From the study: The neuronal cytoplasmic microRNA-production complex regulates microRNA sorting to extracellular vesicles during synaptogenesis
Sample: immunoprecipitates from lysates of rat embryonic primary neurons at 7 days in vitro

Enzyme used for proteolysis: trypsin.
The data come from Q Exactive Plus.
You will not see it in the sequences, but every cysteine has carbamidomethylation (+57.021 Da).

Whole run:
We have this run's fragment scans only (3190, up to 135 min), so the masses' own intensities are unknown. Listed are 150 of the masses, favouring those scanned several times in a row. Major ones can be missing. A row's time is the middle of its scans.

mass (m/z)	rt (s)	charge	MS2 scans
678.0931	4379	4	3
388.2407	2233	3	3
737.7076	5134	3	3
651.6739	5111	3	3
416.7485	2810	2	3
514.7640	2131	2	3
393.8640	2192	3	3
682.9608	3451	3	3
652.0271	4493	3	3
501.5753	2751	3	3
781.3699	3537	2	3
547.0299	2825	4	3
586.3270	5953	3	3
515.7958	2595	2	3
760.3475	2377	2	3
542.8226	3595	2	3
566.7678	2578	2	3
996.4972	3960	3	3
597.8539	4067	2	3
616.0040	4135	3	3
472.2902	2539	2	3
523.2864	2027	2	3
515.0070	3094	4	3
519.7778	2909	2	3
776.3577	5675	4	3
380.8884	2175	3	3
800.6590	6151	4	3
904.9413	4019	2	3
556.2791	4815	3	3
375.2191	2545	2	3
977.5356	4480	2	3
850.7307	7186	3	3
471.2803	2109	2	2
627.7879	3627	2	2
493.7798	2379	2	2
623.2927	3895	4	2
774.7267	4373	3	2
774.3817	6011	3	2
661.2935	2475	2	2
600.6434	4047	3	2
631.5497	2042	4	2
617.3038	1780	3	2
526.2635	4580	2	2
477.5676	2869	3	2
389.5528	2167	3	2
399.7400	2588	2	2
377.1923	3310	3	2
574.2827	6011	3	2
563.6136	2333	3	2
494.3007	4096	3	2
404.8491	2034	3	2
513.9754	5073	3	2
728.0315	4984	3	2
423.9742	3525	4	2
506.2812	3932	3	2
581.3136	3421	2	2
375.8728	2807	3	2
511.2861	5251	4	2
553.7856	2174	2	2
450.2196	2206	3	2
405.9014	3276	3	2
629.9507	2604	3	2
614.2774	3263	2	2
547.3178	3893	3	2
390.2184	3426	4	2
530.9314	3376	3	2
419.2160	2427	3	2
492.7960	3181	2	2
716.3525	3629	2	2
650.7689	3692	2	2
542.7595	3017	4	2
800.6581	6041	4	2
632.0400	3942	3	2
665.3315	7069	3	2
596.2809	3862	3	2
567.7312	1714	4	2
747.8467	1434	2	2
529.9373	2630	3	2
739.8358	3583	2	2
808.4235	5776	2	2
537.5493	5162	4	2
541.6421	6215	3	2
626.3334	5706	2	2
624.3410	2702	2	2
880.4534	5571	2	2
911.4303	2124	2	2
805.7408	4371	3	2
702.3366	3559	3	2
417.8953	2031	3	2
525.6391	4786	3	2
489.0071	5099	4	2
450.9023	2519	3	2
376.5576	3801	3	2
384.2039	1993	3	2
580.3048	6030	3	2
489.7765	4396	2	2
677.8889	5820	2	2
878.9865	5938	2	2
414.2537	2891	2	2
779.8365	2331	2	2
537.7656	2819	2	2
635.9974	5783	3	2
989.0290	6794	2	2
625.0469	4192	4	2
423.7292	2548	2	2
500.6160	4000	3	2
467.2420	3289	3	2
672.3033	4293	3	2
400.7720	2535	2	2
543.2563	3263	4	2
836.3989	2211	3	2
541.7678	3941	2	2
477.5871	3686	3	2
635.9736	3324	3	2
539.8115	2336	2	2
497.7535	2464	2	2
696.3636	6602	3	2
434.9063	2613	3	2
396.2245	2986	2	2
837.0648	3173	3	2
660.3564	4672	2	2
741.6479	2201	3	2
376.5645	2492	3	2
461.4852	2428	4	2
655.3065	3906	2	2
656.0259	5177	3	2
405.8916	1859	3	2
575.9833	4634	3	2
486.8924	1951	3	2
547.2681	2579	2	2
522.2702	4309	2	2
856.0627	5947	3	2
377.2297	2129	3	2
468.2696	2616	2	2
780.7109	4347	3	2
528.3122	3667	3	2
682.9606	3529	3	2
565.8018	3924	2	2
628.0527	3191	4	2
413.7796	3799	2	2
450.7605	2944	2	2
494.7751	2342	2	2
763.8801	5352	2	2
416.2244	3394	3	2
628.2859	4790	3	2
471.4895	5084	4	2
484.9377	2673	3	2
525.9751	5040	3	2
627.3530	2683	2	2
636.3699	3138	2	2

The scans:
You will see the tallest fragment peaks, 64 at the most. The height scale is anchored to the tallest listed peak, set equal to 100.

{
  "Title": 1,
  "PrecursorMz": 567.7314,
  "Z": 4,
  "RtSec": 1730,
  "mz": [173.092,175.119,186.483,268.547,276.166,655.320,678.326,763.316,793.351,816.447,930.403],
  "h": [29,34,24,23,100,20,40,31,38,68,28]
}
Matched peaks:
| m/z | ion |
|---|---|
| 175.119 | y1 |
| 276.166 | y2 |
| 678.326 | y5 |
| 793.351 | y6 |
| 930.403 | y7 |
| 763.316 | y13(2+) |
Sequence: GSQMDSHSSGSNYHDSWETR
Assignment confidence: fairly high, 90%
From: Zinc finger CCCH type containing 13 (Zc3h13, E9PSN4)

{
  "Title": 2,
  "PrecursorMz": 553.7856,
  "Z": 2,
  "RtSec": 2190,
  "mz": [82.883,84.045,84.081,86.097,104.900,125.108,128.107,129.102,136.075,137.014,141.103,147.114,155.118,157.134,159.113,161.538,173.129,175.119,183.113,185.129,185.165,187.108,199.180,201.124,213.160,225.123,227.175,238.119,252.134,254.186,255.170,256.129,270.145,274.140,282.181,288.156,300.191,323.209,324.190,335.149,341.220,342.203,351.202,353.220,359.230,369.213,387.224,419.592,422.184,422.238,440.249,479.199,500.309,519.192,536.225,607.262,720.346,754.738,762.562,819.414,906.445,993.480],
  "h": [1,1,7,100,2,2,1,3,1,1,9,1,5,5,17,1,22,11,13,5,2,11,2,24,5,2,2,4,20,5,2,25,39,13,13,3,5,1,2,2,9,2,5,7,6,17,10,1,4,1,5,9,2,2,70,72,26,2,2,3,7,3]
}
Matched peaks:
| m/z | ion |
|---|---|
| 175.119 | y1 |
| 335.149 | y2 |
| 422.184 | y3 |
| 479.199 | y4 |
| 536.225 | y5 |
| 607.262 | y6 |
| 720.346 | y7 |
| 819.414 | y8 |
| 906.445 | y9 |
| 993.480 | y10 |
| 201.124 | b2 |
| 288.156 | b3 |
| 387.224 | b4 |
| 500.309 | b5 |
| 183.113 | b2-18 |
| 270.145 | b3-18 |
| 369.213 | b4-18 |
| 173.129 | a2 |
| 359.230 | a4 |
| 157.134 | int. LA-28 |
| 159.113 | int. SV-28 |
| 185.129 | int. LA |
| 185.165 | int. VL-28 |
| 187.108 | int. SV |
| 213.160 | int. VL |
| 256.129 | int. SSV-18 |
| 274.140 | int. SSV |
| 282.181 | int. SVL-18 |
| 300.191 | int. SVL |
| 341.220 | int. VLAG |
| 86.097 | immonium L/I |
Sequence: ISSVLAGGSCR
Assignment confidence: high, 99%
From: Keratin, type I cytoskeletal 16 (KRT16, P08779, Homo sapiens) (or a close relative), a common contaminant

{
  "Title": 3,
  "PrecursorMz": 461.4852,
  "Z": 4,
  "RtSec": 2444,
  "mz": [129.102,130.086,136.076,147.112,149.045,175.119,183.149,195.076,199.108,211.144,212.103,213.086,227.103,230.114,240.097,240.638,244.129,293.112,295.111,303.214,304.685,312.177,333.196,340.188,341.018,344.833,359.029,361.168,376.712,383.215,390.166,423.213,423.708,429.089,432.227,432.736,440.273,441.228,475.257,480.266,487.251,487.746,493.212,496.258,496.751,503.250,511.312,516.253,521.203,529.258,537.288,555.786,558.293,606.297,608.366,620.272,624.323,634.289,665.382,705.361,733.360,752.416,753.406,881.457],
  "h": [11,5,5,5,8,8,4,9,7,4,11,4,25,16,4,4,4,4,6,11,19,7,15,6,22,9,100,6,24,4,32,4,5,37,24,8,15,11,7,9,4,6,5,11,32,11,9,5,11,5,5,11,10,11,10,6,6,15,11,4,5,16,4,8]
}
Matched peaks:
| m/z | ion |
|---|---|
| 147.112 | y1 |
| 303.214 | y2 |
| 440.273 | y3 |
| 511.312 | y4 |
| 608.366 | y5 |
| 304.685 | y5(2+) |
| 665.382 | y6 |
| 333.196 | y6(2+) |
| 752.416 | y7 |
| 376.712 | y7(2+) |
| 881.457 | y8 |
| 441.228 | y8(2+) |
| 555.786 | y10(2+) |
| 211.144 | b2 |
| 340.188 | b3 |
| 503.250 | b4 |
| 634.289 | b5 |
| 733.360 | b6 |
| 129.102 | y1-18 |
| 130.086 | y1-17 |
| 432.227 | y8-18(2+) |
| 496.258 | y9-18(2+) |
| 496.751 | y9-17(2+) |
| 183.149 | a2 |
| 475.257 | a4 |
| 606.297 | a5 |
| 705.361 | a6 |
| 390.166 | int. PEY |
| 521.203 | int. PEYM |
| 620.272 | int. PEYMV |
| 136.076 | immonium Y |
Sequence: LPEYMVTQESGPAHRK
Assignment confidence: high, 99%
From: RISC-loading complex subunit TARBP2 (Tarbp2, Q3SWU0)

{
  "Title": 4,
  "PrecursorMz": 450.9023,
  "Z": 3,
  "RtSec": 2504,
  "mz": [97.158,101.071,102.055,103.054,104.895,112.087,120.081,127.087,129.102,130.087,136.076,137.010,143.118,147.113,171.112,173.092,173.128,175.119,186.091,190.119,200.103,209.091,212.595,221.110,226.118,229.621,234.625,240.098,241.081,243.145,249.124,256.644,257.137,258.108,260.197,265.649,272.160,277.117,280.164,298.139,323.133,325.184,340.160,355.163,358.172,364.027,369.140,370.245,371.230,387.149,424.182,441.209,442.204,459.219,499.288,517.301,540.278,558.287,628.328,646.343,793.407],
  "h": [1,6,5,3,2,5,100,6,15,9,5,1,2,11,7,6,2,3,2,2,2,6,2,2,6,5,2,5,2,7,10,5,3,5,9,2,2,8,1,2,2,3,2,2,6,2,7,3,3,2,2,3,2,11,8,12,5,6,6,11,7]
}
Matched peaks:
| m/z | ion |
|---|---|
| 147.113 | y1 |
| 260.197 | y2 |
| 517.301 | y4 |
| 646.343 | y5 |
| 793.407 | y6 |
| 243.145 | b2 |
| 358.172 | b3 |
| 459.219 | b4 |
| 558.287 | b5 |
| 129.102 | y1-18 |
| 130.087 | y1-17 |
| 370.245 | y3-18 |
| 371.230 | y3-17 |
| 499.288 | y4-18 |
| 628.328 | y5-18 |
| 226.118 | b2-17 |
| 340.160 | b3-18 |
| 441.209 | b4-18 |
| 221.110 | b4-18(2+) |
| 540.278 | b5-18 |
| 240.098 | int. EQ-18 |
| 249.124 | int. FE-28 |
| 258.108 | int. EQ |
| 277.117 | int. FE |
| 369.140 | int. EEQ-18 |
| 387.149 | int. EEQ |
| 101.071 | immonium Q |
| 102.055 | immonium E |
| 120.081 | immonium F |
Sequence: NKDTVFEEQIK
Assignment confidence: high, 99%
From: Unconventional myosin-Va (Myo5a, Q9QYF3)

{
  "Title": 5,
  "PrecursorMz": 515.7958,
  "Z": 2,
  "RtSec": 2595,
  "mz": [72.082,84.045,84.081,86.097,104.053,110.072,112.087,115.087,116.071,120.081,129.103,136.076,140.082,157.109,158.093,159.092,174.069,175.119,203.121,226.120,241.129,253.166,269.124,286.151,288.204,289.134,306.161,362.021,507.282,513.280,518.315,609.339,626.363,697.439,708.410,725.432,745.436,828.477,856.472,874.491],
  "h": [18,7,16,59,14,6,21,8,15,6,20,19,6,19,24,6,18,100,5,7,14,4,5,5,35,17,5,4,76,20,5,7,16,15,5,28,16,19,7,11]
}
Matched peaks:
| m/z | ion |
|---|---|
| 175.119 | y1 |
| 306.161 | y2 |
| 518.315 | y4 |
| 745.436 | y6 |
| 874.491 | y7 |
| 286.151 | b2 |
| 513.280 | b4 |
| 626.363 | b5 |
| 725.432 | b6 |
| 856.472 | b7 |
| 157.109 | y1-18 |
| 158.093 | y1-17 |
| 289.134 | y2-17 |
| 269.124 | b2-17 |
| 609.339 | b5-17 |
| 708.410 | b6-17 |
| 697.439 | a6 |
| 828.477 | a7 |
| 507.282 | precursor-17(2+) |
| 72.082 | immonium V |
| 84.045 | immonium E-18 |
| 86.097 | immonium L/I |
| 104.053 | immonium M |
| 112.087 | immonium R-17 |
Sequence: RENILVMR
Assignment confidence: high, 99%
From: Pre-mRNA-splicing regulator WTAP (Wtap, A0A8I5XW36)

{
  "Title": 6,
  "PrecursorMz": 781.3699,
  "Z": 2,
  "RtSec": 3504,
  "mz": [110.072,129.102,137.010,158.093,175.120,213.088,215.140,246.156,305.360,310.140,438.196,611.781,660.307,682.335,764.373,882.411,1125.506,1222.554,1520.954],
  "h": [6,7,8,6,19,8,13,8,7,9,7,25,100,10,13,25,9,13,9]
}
Matched peaks:
| m/z | ion |
|---|---|
| 175.120 | y1 |
| 246.156 | y2 |
| 682.335 | y5 |
| 882.411 | y7 |
| 1125.506 | y9 |
| 1222.554 | y10 |
| 611.781 | y10(2+) |
| 660.307 | y11(2+) |
| 158.093 | y1-17 |
| 215.140 | a2 |
| 213.088 | int. PD |
| 310.140 | int. PPD |
| 438.196 | int. PPDQ |
Sequence: ELPPDQAEYCIAR
Assignment confidence: high, 99%
From: Alpha-actinin-4 (Actn4, Q9QXQ0) (or a close relative)

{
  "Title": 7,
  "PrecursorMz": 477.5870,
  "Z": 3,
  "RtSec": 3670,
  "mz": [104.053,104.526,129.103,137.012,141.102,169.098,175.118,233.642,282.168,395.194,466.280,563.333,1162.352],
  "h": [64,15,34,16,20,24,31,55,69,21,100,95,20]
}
Matched peaks:
| m/z | ion |
|---|---|
| 175.118 | y1 |
| 466.280 | y4 |
| 233.642 | y4(2+) |
| 563.333 | y5 |
| 282.168 | y5(2+) |
| 169.098 | b2 |
| 141.102 | a2 |
| 395.194 | int. PPAE |
| 104.053 | immonium M |
Sequence: APPAELSMAPPPPR
Assignment confidence: fairly high, 90%
From: E3 ubiquitin-protein ligase Hakai (Cbll1, D3ZS02)

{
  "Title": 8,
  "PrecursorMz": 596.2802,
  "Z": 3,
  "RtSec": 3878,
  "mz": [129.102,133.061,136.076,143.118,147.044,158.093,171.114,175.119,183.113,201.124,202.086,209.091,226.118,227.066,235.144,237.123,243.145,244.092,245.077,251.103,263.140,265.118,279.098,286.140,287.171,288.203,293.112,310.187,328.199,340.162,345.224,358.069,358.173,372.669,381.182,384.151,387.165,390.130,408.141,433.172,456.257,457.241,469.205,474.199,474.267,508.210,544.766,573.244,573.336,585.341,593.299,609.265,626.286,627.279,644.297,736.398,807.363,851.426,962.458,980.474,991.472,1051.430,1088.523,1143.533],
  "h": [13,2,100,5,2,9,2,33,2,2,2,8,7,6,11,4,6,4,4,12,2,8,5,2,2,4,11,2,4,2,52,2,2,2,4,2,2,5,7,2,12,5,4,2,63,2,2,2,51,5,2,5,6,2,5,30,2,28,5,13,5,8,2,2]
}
Matched peaks:
| m/z | ion |
|---|---|
| 175.119 | y1 |
| 288.203 | y2 |
| 345.224 | y3 |
| 474.267 | y4 |
| 573.336 | y5 |
| 287.171 | y5(2+) |
| 736.398 | y6 |
| 851.426 | y7 |
| 980.474 | y8 |
| 1143.533 | y9 |
| 243.145 | b2 |
| 358.173 | b3 |
| 644.297 | b6 |
| 807.363 | b7 |
| 1051.430 | b9 |
| 158.093 | y1-17 |
| 328.199 | y3-17 |
| 456.257 | y4-18 |
| 457.241 | y4-17 |
| 962.458 | y8-18 |
| 226.118 | b2-17 |
| 340.162 | b3-18 |
| 469.205 | b4-17 |
| 626.286 | b6-18 |
| 627.279 | b6-17 |
| 143.118 | int. GL-28 |
| 171.114 | int. GL |
| 227.066 | int. ED-18 |
| 235.144 | int. YV-28 |
| 237.123 | int. TY-28 |
| 244.092 | int. DQ |
| 245.077 | int. ED |
| 251.103 | int. DY-28 |
| 263.140 | int. YV |
| 265.118 | int. TY |
| 279.098 | int. DY |
| 286.140 | int. VEG |
| 293.112 | int. YE |
| 390.130 | int. YED-18 |
| 408.141 | int. YED |
| 136.076 | immonium Y |
Sequence: NKDQGTYEDYVEGLR
Assignment confidence: high, 98%
From: Myosin light polypeptide 6 (Myl6, Q64119)

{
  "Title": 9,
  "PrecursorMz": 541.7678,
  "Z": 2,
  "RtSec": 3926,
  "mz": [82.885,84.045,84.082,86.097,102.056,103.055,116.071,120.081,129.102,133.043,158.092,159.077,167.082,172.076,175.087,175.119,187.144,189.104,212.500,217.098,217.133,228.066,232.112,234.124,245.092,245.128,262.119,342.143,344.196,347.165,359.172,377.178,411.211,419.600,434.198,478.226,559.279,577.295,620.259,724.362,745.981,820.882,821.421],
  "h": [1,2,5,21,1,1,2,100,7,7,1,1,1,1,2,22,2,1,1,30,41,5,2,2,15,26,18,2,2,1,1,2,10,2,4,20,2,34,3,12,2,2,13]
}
Matched peaks:
| m/z | ion |
|---|---|
| 175.119 | y1 |
| 377.178 | y3 |
| 478.226 | y4 |
| 577.295 | y5 |
| 724.362 | y6 |
| 821.421 | y7 |
| 411.211 | y7(2+) |
| 262.119 | b2 |
| 359.172 | b3 |
| 158.092 | y1-17 |
| 559.279 | y5-18 |
| 245.092 | b2-17 |
| 342.143 | b3-17 |
| 234.124 | a2 |
| 217.133 | int. PF-28 |
| 245.128 | int. PF |
| 344.196 | int. PFV |
| 120.081 | immonium F |
Sequence: FNPFVTSDR
Assignment confidence: high, 99%
From: Large ribosomal subunit protein uL24 (Rpl26, P12749)

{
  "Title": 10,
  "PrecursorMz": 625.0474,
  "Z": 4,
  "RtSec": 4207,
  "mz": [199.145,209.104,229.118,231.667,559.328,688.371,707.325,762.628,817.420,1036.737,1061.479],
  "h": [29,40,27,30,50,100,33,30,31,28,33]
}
Matched peaks:
| m/z | ion |
|---|---|
| 559.328 | y5 |
| 688.371 | y6 |
| 817.420 | y7 |
| 1061.479 | y9 |
| 707.325 | y12-18(2+) |
| 209.104 | int. AH |
| 229.118 | int. DL |
Sequence: MQAHIQDLEEQLDEEEGARQK
Assignment confidence: low, 60%
From: Myosin-10 (Myh10, Q9JLT0), if the peptide is right

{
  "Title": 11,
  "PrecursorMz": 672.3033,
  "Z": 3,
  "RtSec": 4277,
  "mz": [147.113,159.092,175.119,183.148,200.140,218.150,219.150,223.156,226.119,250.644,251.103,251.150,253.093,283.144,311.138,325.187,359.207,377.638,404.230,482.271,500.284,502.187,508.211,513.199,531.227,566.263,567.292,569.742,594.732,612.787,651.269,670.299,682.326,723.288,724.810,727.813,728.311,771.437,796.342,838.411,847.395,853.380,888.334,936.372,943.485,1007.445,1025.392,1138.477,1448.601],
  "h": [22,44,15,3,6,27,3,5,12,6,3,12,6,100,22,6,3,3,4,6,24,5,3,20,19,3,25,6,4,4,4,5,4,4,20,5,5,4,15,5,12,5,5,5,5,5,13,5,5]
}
Matched peaks:
| m/z | ion |
|---|---|
| 147.113 | y1 |
| 218.150 | y2 |
| 404.230 | y3 |
| 567.292 | y4 |
| 682.326 | y5 |
| 838.411 | y7 |
| 612.787 | y10(2+) |
| 670.299 | y11(2+) |
| 727.813 | y12(2+) |
| 796.342 | y13(2+) |
| 531.227 | y13(3+) |
| 311.138 | b2 |
| 1448.601 | b12 |
| 724.810 | b12(2+) |
| 200.140 | y2-18 |
| 283.144 | a2 |
| 223.156 | int. LH-28 |
| 251.150 | int. LH |
| 253.093 | int. HD |
| 502.187 | int. DDRD |
| 159.092 | immonium W |
| 728.311 | y12(2+)+i |
Sequence: YFLHDDRDDGVDYWAK
Assignment confidence: high, 99%
From: Mitochondrial fission regulator 2 (Bclaf1, A0A0G2K1G0)

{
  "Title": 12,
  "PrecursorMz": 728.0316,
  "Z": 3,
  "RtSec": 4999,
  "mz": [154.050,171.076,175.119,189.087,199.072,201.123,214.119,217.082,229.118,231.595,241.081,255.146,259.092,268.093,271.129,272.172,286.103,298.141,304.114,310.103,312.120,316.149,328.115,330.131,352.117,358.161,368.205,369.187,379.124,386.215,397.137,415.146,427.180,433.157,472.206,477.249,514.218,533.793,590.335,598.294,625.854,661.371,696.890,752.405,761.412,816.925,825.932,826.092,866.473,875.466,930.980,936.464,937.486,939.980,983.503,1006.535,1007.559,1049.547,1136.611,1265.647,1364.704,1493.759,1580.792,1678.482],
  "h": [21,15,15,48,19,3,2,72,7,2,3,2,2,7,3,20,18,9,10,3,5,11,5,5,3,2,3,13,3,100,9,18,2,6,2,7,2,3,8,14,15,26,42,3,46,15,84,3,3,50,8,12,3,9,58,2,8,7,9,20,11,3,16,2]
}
Matched peaks:
| m/z | ion |
|---|---|
| 175.119 | y1 |
| 272.172 | y2 |
| 386.215 | y3 |
| 598.294 | y5 |
| 477.249 | y8(2+) |
| 533.793 | y9(2+) |
| 590.335 | y10(2+) |
| 625.854 | y11(2+) |
| 661.371 | y12(2+) |
| 696.890 | y13(2+) |
| 761.412 | y14(2+) |
| 825.932 | y15(2+) |
| 875.466 | y16(2+) |
| 939.980 | y17(2+) |
| 983.503 | y18(2+) |
| 217.082 | b2 |
| 304.114 | b3 |
| 433.157 | b4 |
| 255.146 | y2-17 |
| 368.205 | y3-18 |
| 369.187 | y3-17 |
| 936.464 | y8-17 |
| 1049.547 | y9-17 |
| 752.405 | y14-18(2+) |
| 816.925 | y15-18(2+) |
| 930.980 | y17-18(2+) |
| 199.072 | b2-18 |
| 286.103 | b3-18 |
| 415.146 | b4-18 |
| 514.218 | b5-18 |
| 189.087 | a2 |
| 201.123 | int. EV-28 |
| 214.119 | int. AAA |
| 229.118 | int. EV |
| 241.081 | int. EE-18 |
| 259.092 | int. EE |
| 298.141 | int. SEV-18 |
| 312.120 | int. EEA-18 |
| 316.149 | int. SEV |
| 330.131 | int. EEA |
| 358.161 | int. EVE |
Sequence: SESEVEEAAAIIAQRPDNPR
Assignment confidence: high, 99%
From: Drebrin (Dbn1, Q07266)

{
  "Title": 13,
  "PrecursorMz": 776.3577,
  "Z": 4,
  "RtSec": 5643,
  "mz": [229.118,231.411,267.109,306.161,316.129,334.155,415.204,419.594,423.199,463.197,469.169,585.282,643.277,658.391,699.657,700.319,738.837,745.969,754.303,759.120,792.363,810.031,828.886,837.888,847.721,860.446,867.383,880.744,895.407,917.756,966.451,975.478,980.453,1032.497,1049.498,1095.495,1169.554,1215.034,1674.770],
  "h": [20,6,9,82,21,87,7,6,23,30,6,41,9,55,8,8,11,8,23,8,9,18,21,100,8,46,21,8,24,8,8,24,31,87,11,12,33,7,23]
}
Matched peaks:
| m/z | ion |
|---|---|
| 658.391 | y5 |
| 860.446 | y7 |
| 975.478 | y8 |
| 1032.497 | y9 |
| 1169.554 | y10 |
| 585.282 | y10(2+) |
| 738.837 | y13(2+) |
| 1674.770 | y15 |
| 837.888 | y15(2+) |
| 895.407 | y16(2+) |
| 980.453 | y18(2+) |
| 699.657 | y19(3+) |
| 810.031 | y22(3+) |
| 847.721 | y23(3+) |
| 880.744 | y24(3+) |
| 334.155 | b2 |
| 463.197 | b3 |
| 828.886 | y15-18(2+) |
| 306.161 | a2 |
| 229.118 | int. EV |
| 267.109 | int. EH |
| 316.129 | int. WE |
| 423.199 | int. HGID |
| 469.169 | int. SDEH |
Sequence: FWEVISDEHGIDPTGSYHGDSDLQLER
Assignment confidence: high, 99%
From: Tubulin beta-2B chain (Tubb2b, Q3KRE8) (or a close relative)

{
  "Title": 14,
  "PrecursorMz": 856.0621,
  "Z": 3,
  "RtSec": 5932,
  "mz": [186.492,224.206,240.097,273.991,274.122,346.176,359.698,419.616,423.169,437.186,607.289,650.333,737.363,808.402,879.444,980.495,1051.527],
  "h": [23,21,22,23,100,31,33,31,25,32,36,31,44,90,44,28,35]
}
Matched peaks:
| m/z | ion |
|---|---|
| 650.333 | y6 |
| 737.363 | y7 |
| 808.402 | y8 |
| 879.444 | y9 |
| 980.495 | y10 |
| 1051.527 | y11 |
| 274.122 | b2 |
| 437.186 | b3 |
| 607.289 | b5 |
| 423.169 | int. CYV |
Sequence: LCYVALDFEQEM(ox)ATAASSSSLEK
Assignment confidence: fairly high, 90%
From: Actin, cytoplasmic 2 (Actg1, P63259) (or a close relative)

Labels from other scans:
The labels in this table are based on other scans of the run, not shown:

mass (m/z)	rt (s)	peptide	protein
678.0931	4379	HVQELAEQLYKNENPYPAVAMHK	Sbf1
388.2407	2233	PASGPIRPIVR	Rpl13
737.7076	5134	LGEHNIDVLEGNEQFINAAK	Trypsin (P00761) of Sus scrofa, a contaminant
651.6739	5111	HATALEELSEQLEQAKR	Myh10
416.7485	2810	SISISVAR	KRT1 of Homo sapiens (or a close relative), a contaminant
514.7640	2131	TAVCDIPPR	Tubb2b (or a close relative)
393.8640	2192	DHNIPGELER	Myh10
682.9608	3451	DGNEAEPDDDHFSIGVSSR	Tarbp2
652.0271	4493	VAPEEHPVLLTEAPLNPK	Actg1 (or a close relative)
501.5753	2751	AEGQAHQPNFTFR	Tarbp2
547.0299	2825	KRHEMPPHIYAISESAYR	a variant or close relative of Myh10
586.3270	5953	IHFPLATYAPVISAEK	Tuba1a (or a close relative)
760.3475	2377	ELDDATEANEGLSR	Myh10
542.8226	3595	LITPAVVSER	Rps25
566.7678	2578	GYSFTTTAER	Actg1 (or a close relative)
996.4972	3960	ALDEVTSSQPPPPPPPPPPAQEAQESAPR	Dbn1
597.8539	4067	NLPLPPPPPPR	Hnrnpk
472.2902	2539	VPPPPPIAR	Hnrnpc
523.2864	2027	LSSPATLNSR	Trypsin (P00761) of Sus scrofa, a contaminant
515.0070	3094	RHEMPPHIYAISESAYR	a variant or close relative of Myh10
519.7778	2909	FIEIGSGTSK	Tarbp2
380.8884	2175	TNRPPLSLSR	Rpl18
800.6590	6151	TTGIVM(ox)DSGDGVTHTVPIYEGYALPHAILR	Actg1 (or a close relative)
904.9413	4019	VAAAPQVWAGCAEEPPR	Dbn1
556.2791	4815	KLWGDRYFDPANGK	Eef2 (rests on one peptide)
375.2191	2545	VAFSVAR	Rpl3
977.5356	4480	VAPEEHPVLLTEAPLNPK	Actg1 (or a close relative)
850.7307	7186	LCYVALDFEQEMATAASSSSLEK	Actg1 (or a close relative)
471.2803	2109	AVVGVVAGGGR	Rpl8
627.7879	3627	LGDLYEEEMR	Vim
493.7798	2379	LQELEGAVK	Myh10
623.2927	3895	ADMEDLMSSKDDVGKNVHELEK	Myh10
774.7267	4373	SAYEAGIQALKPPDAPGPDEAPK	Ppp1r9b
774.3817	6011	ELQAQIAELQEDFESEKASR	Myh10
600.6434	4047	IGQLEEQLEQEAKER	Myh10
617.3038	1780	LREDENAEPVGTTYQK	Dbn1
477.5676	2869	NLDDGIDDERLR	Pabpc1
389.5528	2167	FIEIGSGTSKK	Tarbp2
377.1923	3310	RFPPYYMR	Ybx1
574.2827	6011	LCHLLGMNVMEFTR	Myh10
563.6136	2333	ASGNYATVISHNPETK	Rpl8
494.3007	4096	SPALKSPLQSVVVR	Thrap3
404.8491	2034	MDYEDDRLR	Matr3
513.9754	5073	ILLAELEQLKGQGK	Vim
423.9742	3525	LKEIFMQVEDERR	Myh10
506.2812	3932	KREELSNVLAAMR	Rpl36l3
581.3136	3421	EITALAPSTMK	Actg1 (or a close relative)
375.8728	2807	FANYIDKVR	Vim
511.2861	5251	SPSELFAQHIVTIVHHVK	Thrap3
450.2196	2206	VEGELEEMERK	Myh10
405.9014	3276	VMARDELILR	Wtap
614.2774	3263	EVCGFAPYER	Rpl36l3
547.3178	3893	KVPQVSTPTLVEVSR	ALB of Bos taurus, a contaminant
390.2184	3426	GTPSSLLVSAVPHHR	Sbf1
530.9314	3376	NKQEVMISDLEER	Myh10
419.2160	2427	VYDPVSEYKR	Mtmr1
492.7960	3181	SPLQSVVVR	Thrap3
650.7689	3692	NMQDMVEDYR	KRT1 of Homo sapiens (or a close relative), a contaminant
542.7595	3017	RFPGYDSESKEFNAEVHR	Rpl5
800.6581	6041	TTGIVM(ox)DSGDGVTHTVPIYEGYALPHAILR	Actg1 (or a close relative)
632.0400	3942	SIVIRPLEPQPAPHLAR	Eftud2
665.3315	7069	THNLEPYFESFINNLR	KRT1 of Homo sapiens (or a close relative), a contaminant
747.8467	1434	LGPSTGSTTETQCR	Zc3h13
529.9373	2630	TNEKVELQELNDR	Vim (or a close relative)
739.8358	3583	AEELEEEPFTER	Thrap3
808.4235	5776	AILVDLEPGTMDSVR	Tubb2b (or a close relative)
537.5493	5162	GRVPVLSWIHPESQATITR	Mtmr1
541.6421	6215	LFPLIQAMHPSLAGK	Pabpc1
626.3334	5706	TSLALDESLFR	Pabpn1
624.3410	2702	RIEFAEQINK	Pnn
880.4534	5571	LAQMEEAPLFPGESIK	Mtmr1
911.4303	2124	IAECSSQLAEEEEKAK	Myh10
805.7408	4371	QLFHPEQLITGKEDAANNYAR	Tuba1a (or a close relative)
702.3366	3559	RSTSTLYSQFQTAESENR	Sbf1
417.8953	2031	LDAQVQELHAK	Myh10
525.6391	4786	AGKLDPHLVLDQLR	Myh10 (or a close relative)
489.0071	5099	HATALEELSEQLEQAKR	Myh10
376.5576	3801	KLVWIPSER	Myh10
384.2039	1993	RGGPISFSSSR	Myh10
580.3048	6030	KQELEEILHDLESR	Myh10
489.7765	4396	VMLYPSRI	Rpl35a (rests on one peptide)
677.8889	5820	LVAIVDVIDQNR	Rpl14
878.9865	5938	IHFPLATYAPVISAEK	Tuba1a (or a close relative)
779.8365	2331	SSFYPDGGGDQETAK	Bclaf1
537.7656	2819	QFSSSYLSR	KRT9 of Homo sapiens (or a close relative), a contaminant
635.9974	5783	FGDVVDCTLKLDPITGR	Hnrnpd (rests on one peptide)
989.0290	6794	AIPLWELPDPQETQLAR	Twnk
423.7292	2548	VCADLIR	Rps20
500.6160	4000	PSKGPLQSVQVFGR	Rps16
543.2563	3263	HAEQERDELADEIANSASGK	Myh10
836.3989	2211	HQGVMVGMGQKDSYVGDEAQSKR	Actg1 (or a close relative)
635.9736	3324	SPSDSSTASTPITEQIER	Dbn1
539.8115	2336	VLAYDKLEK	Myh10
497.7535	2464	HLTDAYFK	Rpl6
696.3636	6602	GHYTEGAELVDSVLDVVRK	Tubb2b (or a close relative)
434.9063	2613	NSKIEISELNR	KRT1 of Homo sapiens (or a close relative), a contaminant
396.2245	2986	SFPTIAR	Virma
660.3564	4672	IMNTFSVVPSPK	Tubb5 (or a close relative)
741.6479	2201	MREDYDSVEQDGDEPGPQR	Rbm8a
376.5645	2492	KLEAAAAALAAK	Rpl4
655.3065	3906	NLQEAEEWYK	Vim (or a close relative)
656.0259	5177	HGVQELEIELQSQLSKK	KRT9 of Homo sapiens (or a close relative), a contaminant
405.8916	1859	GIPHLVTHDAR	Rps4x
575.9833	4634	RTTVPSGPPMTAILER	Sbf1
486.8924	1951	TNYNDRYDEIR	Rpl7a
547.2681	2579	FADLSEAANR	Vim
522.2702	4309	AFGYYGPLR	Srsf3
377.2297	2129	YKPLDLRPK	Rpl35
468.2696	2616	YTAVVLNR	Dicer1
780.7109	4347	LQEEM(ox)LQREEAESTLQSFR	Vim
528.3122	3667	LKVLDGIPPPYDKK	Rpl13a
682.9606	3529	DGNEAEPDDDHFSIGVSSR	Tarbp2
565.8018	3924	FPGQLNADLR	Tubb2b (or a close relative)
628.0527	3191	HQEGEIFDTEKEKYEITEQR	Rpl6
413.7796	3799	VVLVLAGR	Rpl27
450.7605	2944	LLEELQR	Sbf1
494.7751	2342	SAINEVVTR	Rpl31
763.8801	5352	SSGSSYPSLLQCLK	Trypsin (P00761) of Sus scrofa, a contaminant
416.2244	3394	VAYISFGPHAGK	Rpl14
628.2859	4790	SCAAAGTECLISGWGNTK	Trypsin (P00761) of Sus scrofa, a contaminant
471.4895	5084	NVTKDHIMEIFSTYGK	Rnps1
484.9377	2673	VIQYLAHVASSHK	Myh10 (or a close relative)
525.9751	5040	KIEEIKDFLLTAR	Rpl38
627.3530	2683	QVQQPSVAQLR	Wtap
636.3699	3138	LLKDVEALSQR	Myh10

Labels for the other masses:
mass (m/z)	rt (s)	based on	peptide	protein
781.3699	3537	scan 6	ELPPDQAEYCIAR	Actn4 (or a close relative)
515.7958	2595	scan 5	RENILVMR	Wtap
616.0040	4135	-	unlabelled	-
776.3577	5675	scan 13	FWEVISDEHGIDPTGSYHGDSDLQLER	Tubb2b (or a close relative)
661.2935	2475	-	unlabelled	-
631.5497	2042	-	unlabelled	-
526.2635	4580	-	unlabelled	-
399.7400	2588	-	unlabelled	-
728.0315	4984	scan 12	SESEVEEAAAIIAQRPDNPR	Dbn1
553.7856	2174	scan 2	ISSVLAGGSCR	KRT16 of Homo sapiens (or a close relative), a contaminant
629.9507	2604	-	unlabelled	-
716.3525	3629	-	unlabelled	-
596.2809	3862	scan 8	NKDQGTYEDYVEGLR	Myl6
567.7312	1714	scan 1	GSQMDSHSSGSNYHDSWETR	Zc3h13
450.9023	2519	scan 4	NKDTVFEEQIK	Myo5a
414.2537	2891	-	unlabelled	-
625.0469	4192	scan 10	MQAHIQDLEEQLDEEEGARQK (uncertain)	Myh10, if the peptide is right
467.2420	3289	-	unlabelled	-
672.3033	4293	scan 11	YFLHDDRDDGVDYWAK	Bclaf1
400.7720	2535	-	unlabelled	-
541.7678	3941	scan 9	FNPFVTSDR	Rpl26
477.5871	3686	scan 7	APPAELSMAPPPPR	Cbll1
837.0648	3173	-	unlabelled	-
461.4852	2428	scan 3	LPEYMVTQESGPAHRK	Tarbp2
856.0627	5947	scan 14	LCYVALDFEQEM(ox)ATAASSSSLEK	Actg1 (or a close relative)

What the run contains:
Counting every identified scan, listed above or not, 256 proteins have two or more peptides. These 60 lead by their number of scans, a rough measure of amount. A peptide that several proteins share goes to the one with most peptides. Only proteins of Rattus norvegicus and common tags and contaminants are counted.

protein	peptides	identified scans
Myosin-10 (Myh10, Q9JLT0)	148	255
Actin, cytoplasmic 2 (Actg1, P63259) (or a close relative)	30	109
SET binding factor 1 (Sbf1, M0RAP5)	65	96
Vimentin (Vim, P31000)	42	77
Drebrin (Dbn1, Q07266)	31	58
Trypsin (P00761, Sus scrofa), a common contaminant	11	46
Mitochondrial fission regulator 2 (Bclaf1, A0A0G2K1G0)	29	45
Thyroid hormone receptor-associated protein 3 (Thrap3, Q5M7V8)	28	45
RISC-loading complex subunit TARBP2 (Tarbp2, Q3SWU0)	19	45
Unconventional myosin-Va (Myo5a, Q9QYF3)	31	43
Endoribonuclease Dicer (Dicer1, A6JER2)	35	42
Keratin, type II cytoskeletal 1 (KRT1, P04264, Homo sapiens), a common contaminant	22	35
Zinc finger CCCH type containing 13 (Zc3h13, E9PSN4)	24	33
Tubulin beta-2B chain (Tubb2b, Q3KRE8)	22	33
Tubulin alpha-1A chain (Tuba1a, P68370) (or a close relative)	15	23
Polyadenylate-binding protein 1 (Pabpc1, Q9EPH8)	18	22
Keratin, type I cytoskeletal 9 (KRT9, P35527, Homo sapiens), a common contaminant	18	22
Spectrin alpha chain, non-erythrocytic 1 (Sptan1, P16086)	19	19
Alpha-actinin-4 (Actn4, Q9QXQ0)	17	19
Myosin phosphatase Rho interacting protein (Mprip, A0A0G2JUR5)	17	19
Keratin, type I cytoskeletal 16 (KRT16, P08779, Homo sapiens), a common contaminant	17	18
phosphatidylinositol-3,5-bisphosphate 3-phosphatase (Mtmr1, A0A8I5Y1D5)	14	18
Albumin (ALB, P02769, Bos taurus), a common contaminant	13	17
Large ribosomal subunit protein uL3 (Rpl3, P21531)	12	17
Large ribosomal subunit protein uL4 (Rpl4, P50878)	12	17
Large ribosomal subunit protein eL6 (Rpl6, P21533)	12	17
Pre-mRNA-splicing regulator WTAP (Wtap, A0A8I5XW36)	12	17
Twinkle mtDNA helicase (Twnk, A0ABK0LFN5)	14	16
Neurabin-2 (Ppp1r9b, O35274)	12	16
Heterogeneous nuclear ribonucleoproteins A2/B1 (Hnrnpa2b1, A7VJC2)	11	16
Nestin (Nes, P21263)	14	15
Apoptotic chromatin condensation inducer in the nucleus (Acin1, E9PST5)	13	15
Large ribosomal subunit protein eL8 (Rpl7a, P62425)	8	15
Y-box-binding protein 1 (Ybx1, P62961)	8	15
Serine/arginine repetitive matrix 2 (Srrm2, A0A8I6A2Y2)	14	14
LIM and calponin homology domains 1 (Limch1, A0A8I5XVC5)	13	14
Actin-related protein 3 (Actr3, Q4V7C7)	12	14
Myosin light polypeptide 6 (Myl6, Q64119)	10	14
Unconventional myosin-XVIIIa (Myo18a, D3ZFD0)	13	13
Matrin-3 (Matr3, P43244)	10	13
Large ribosomal subunit protein uL22 (Rpl17, P24049)	9	13
Microtubule-associated protein 1B (Map1b, P15205)	12	12
Keratin, type II cytoskeletal 6A (KRT6A, P02538, Homo sapiens), a common contaminant	11	12
Tubulin beta-3 chain (Tubb3, Q4QRB4)	10	12
Heat shock cognate 71 kDa protein (Hspa8, P63018)	10	12
Pinin (Pnn, D3ZAY8)	10	12
Small ribosomal subunit protein eS6 (Rps6, P62755)	9	12
Myosin regulatory light chain 12B (Myl12b, P18666)	9	12
RNA-binding protein with serine-rich domain 1 (Rnps1, Q6AYK1)	5	12
ELAV-like protein 4 (Elavl4, O09032)	11	11
Small ribosomal subunit protein uS17 (Rps11, P62282)	11	11
Heterogeneous nuclear ribonucleoprotein M (Hnrnpm, Q62826)	10	11
F-actin-capping protein subunit beta (Capzb, Q5XI32)	10	11
Vir like m6A methyltransferase associated (Virma, D3ZKC9)	10	11
Large ribosomal subunit protein eL13 (Rpl13, P41123)	9	11
Histone H1.4 (H1-4, P15865)	9	11
Large ribosomal subunit protein uL16 (Rpl10, Q6PDV7)	8	11
Small ribosomal subunit protein eS8 (Rps8, P62243)	8	11
Large ribosomal subunit protein eL18 (Rpl18, P12001)	7	11
Small ribosomal subunit protein eS1 (Rps3a, P49242)	10	10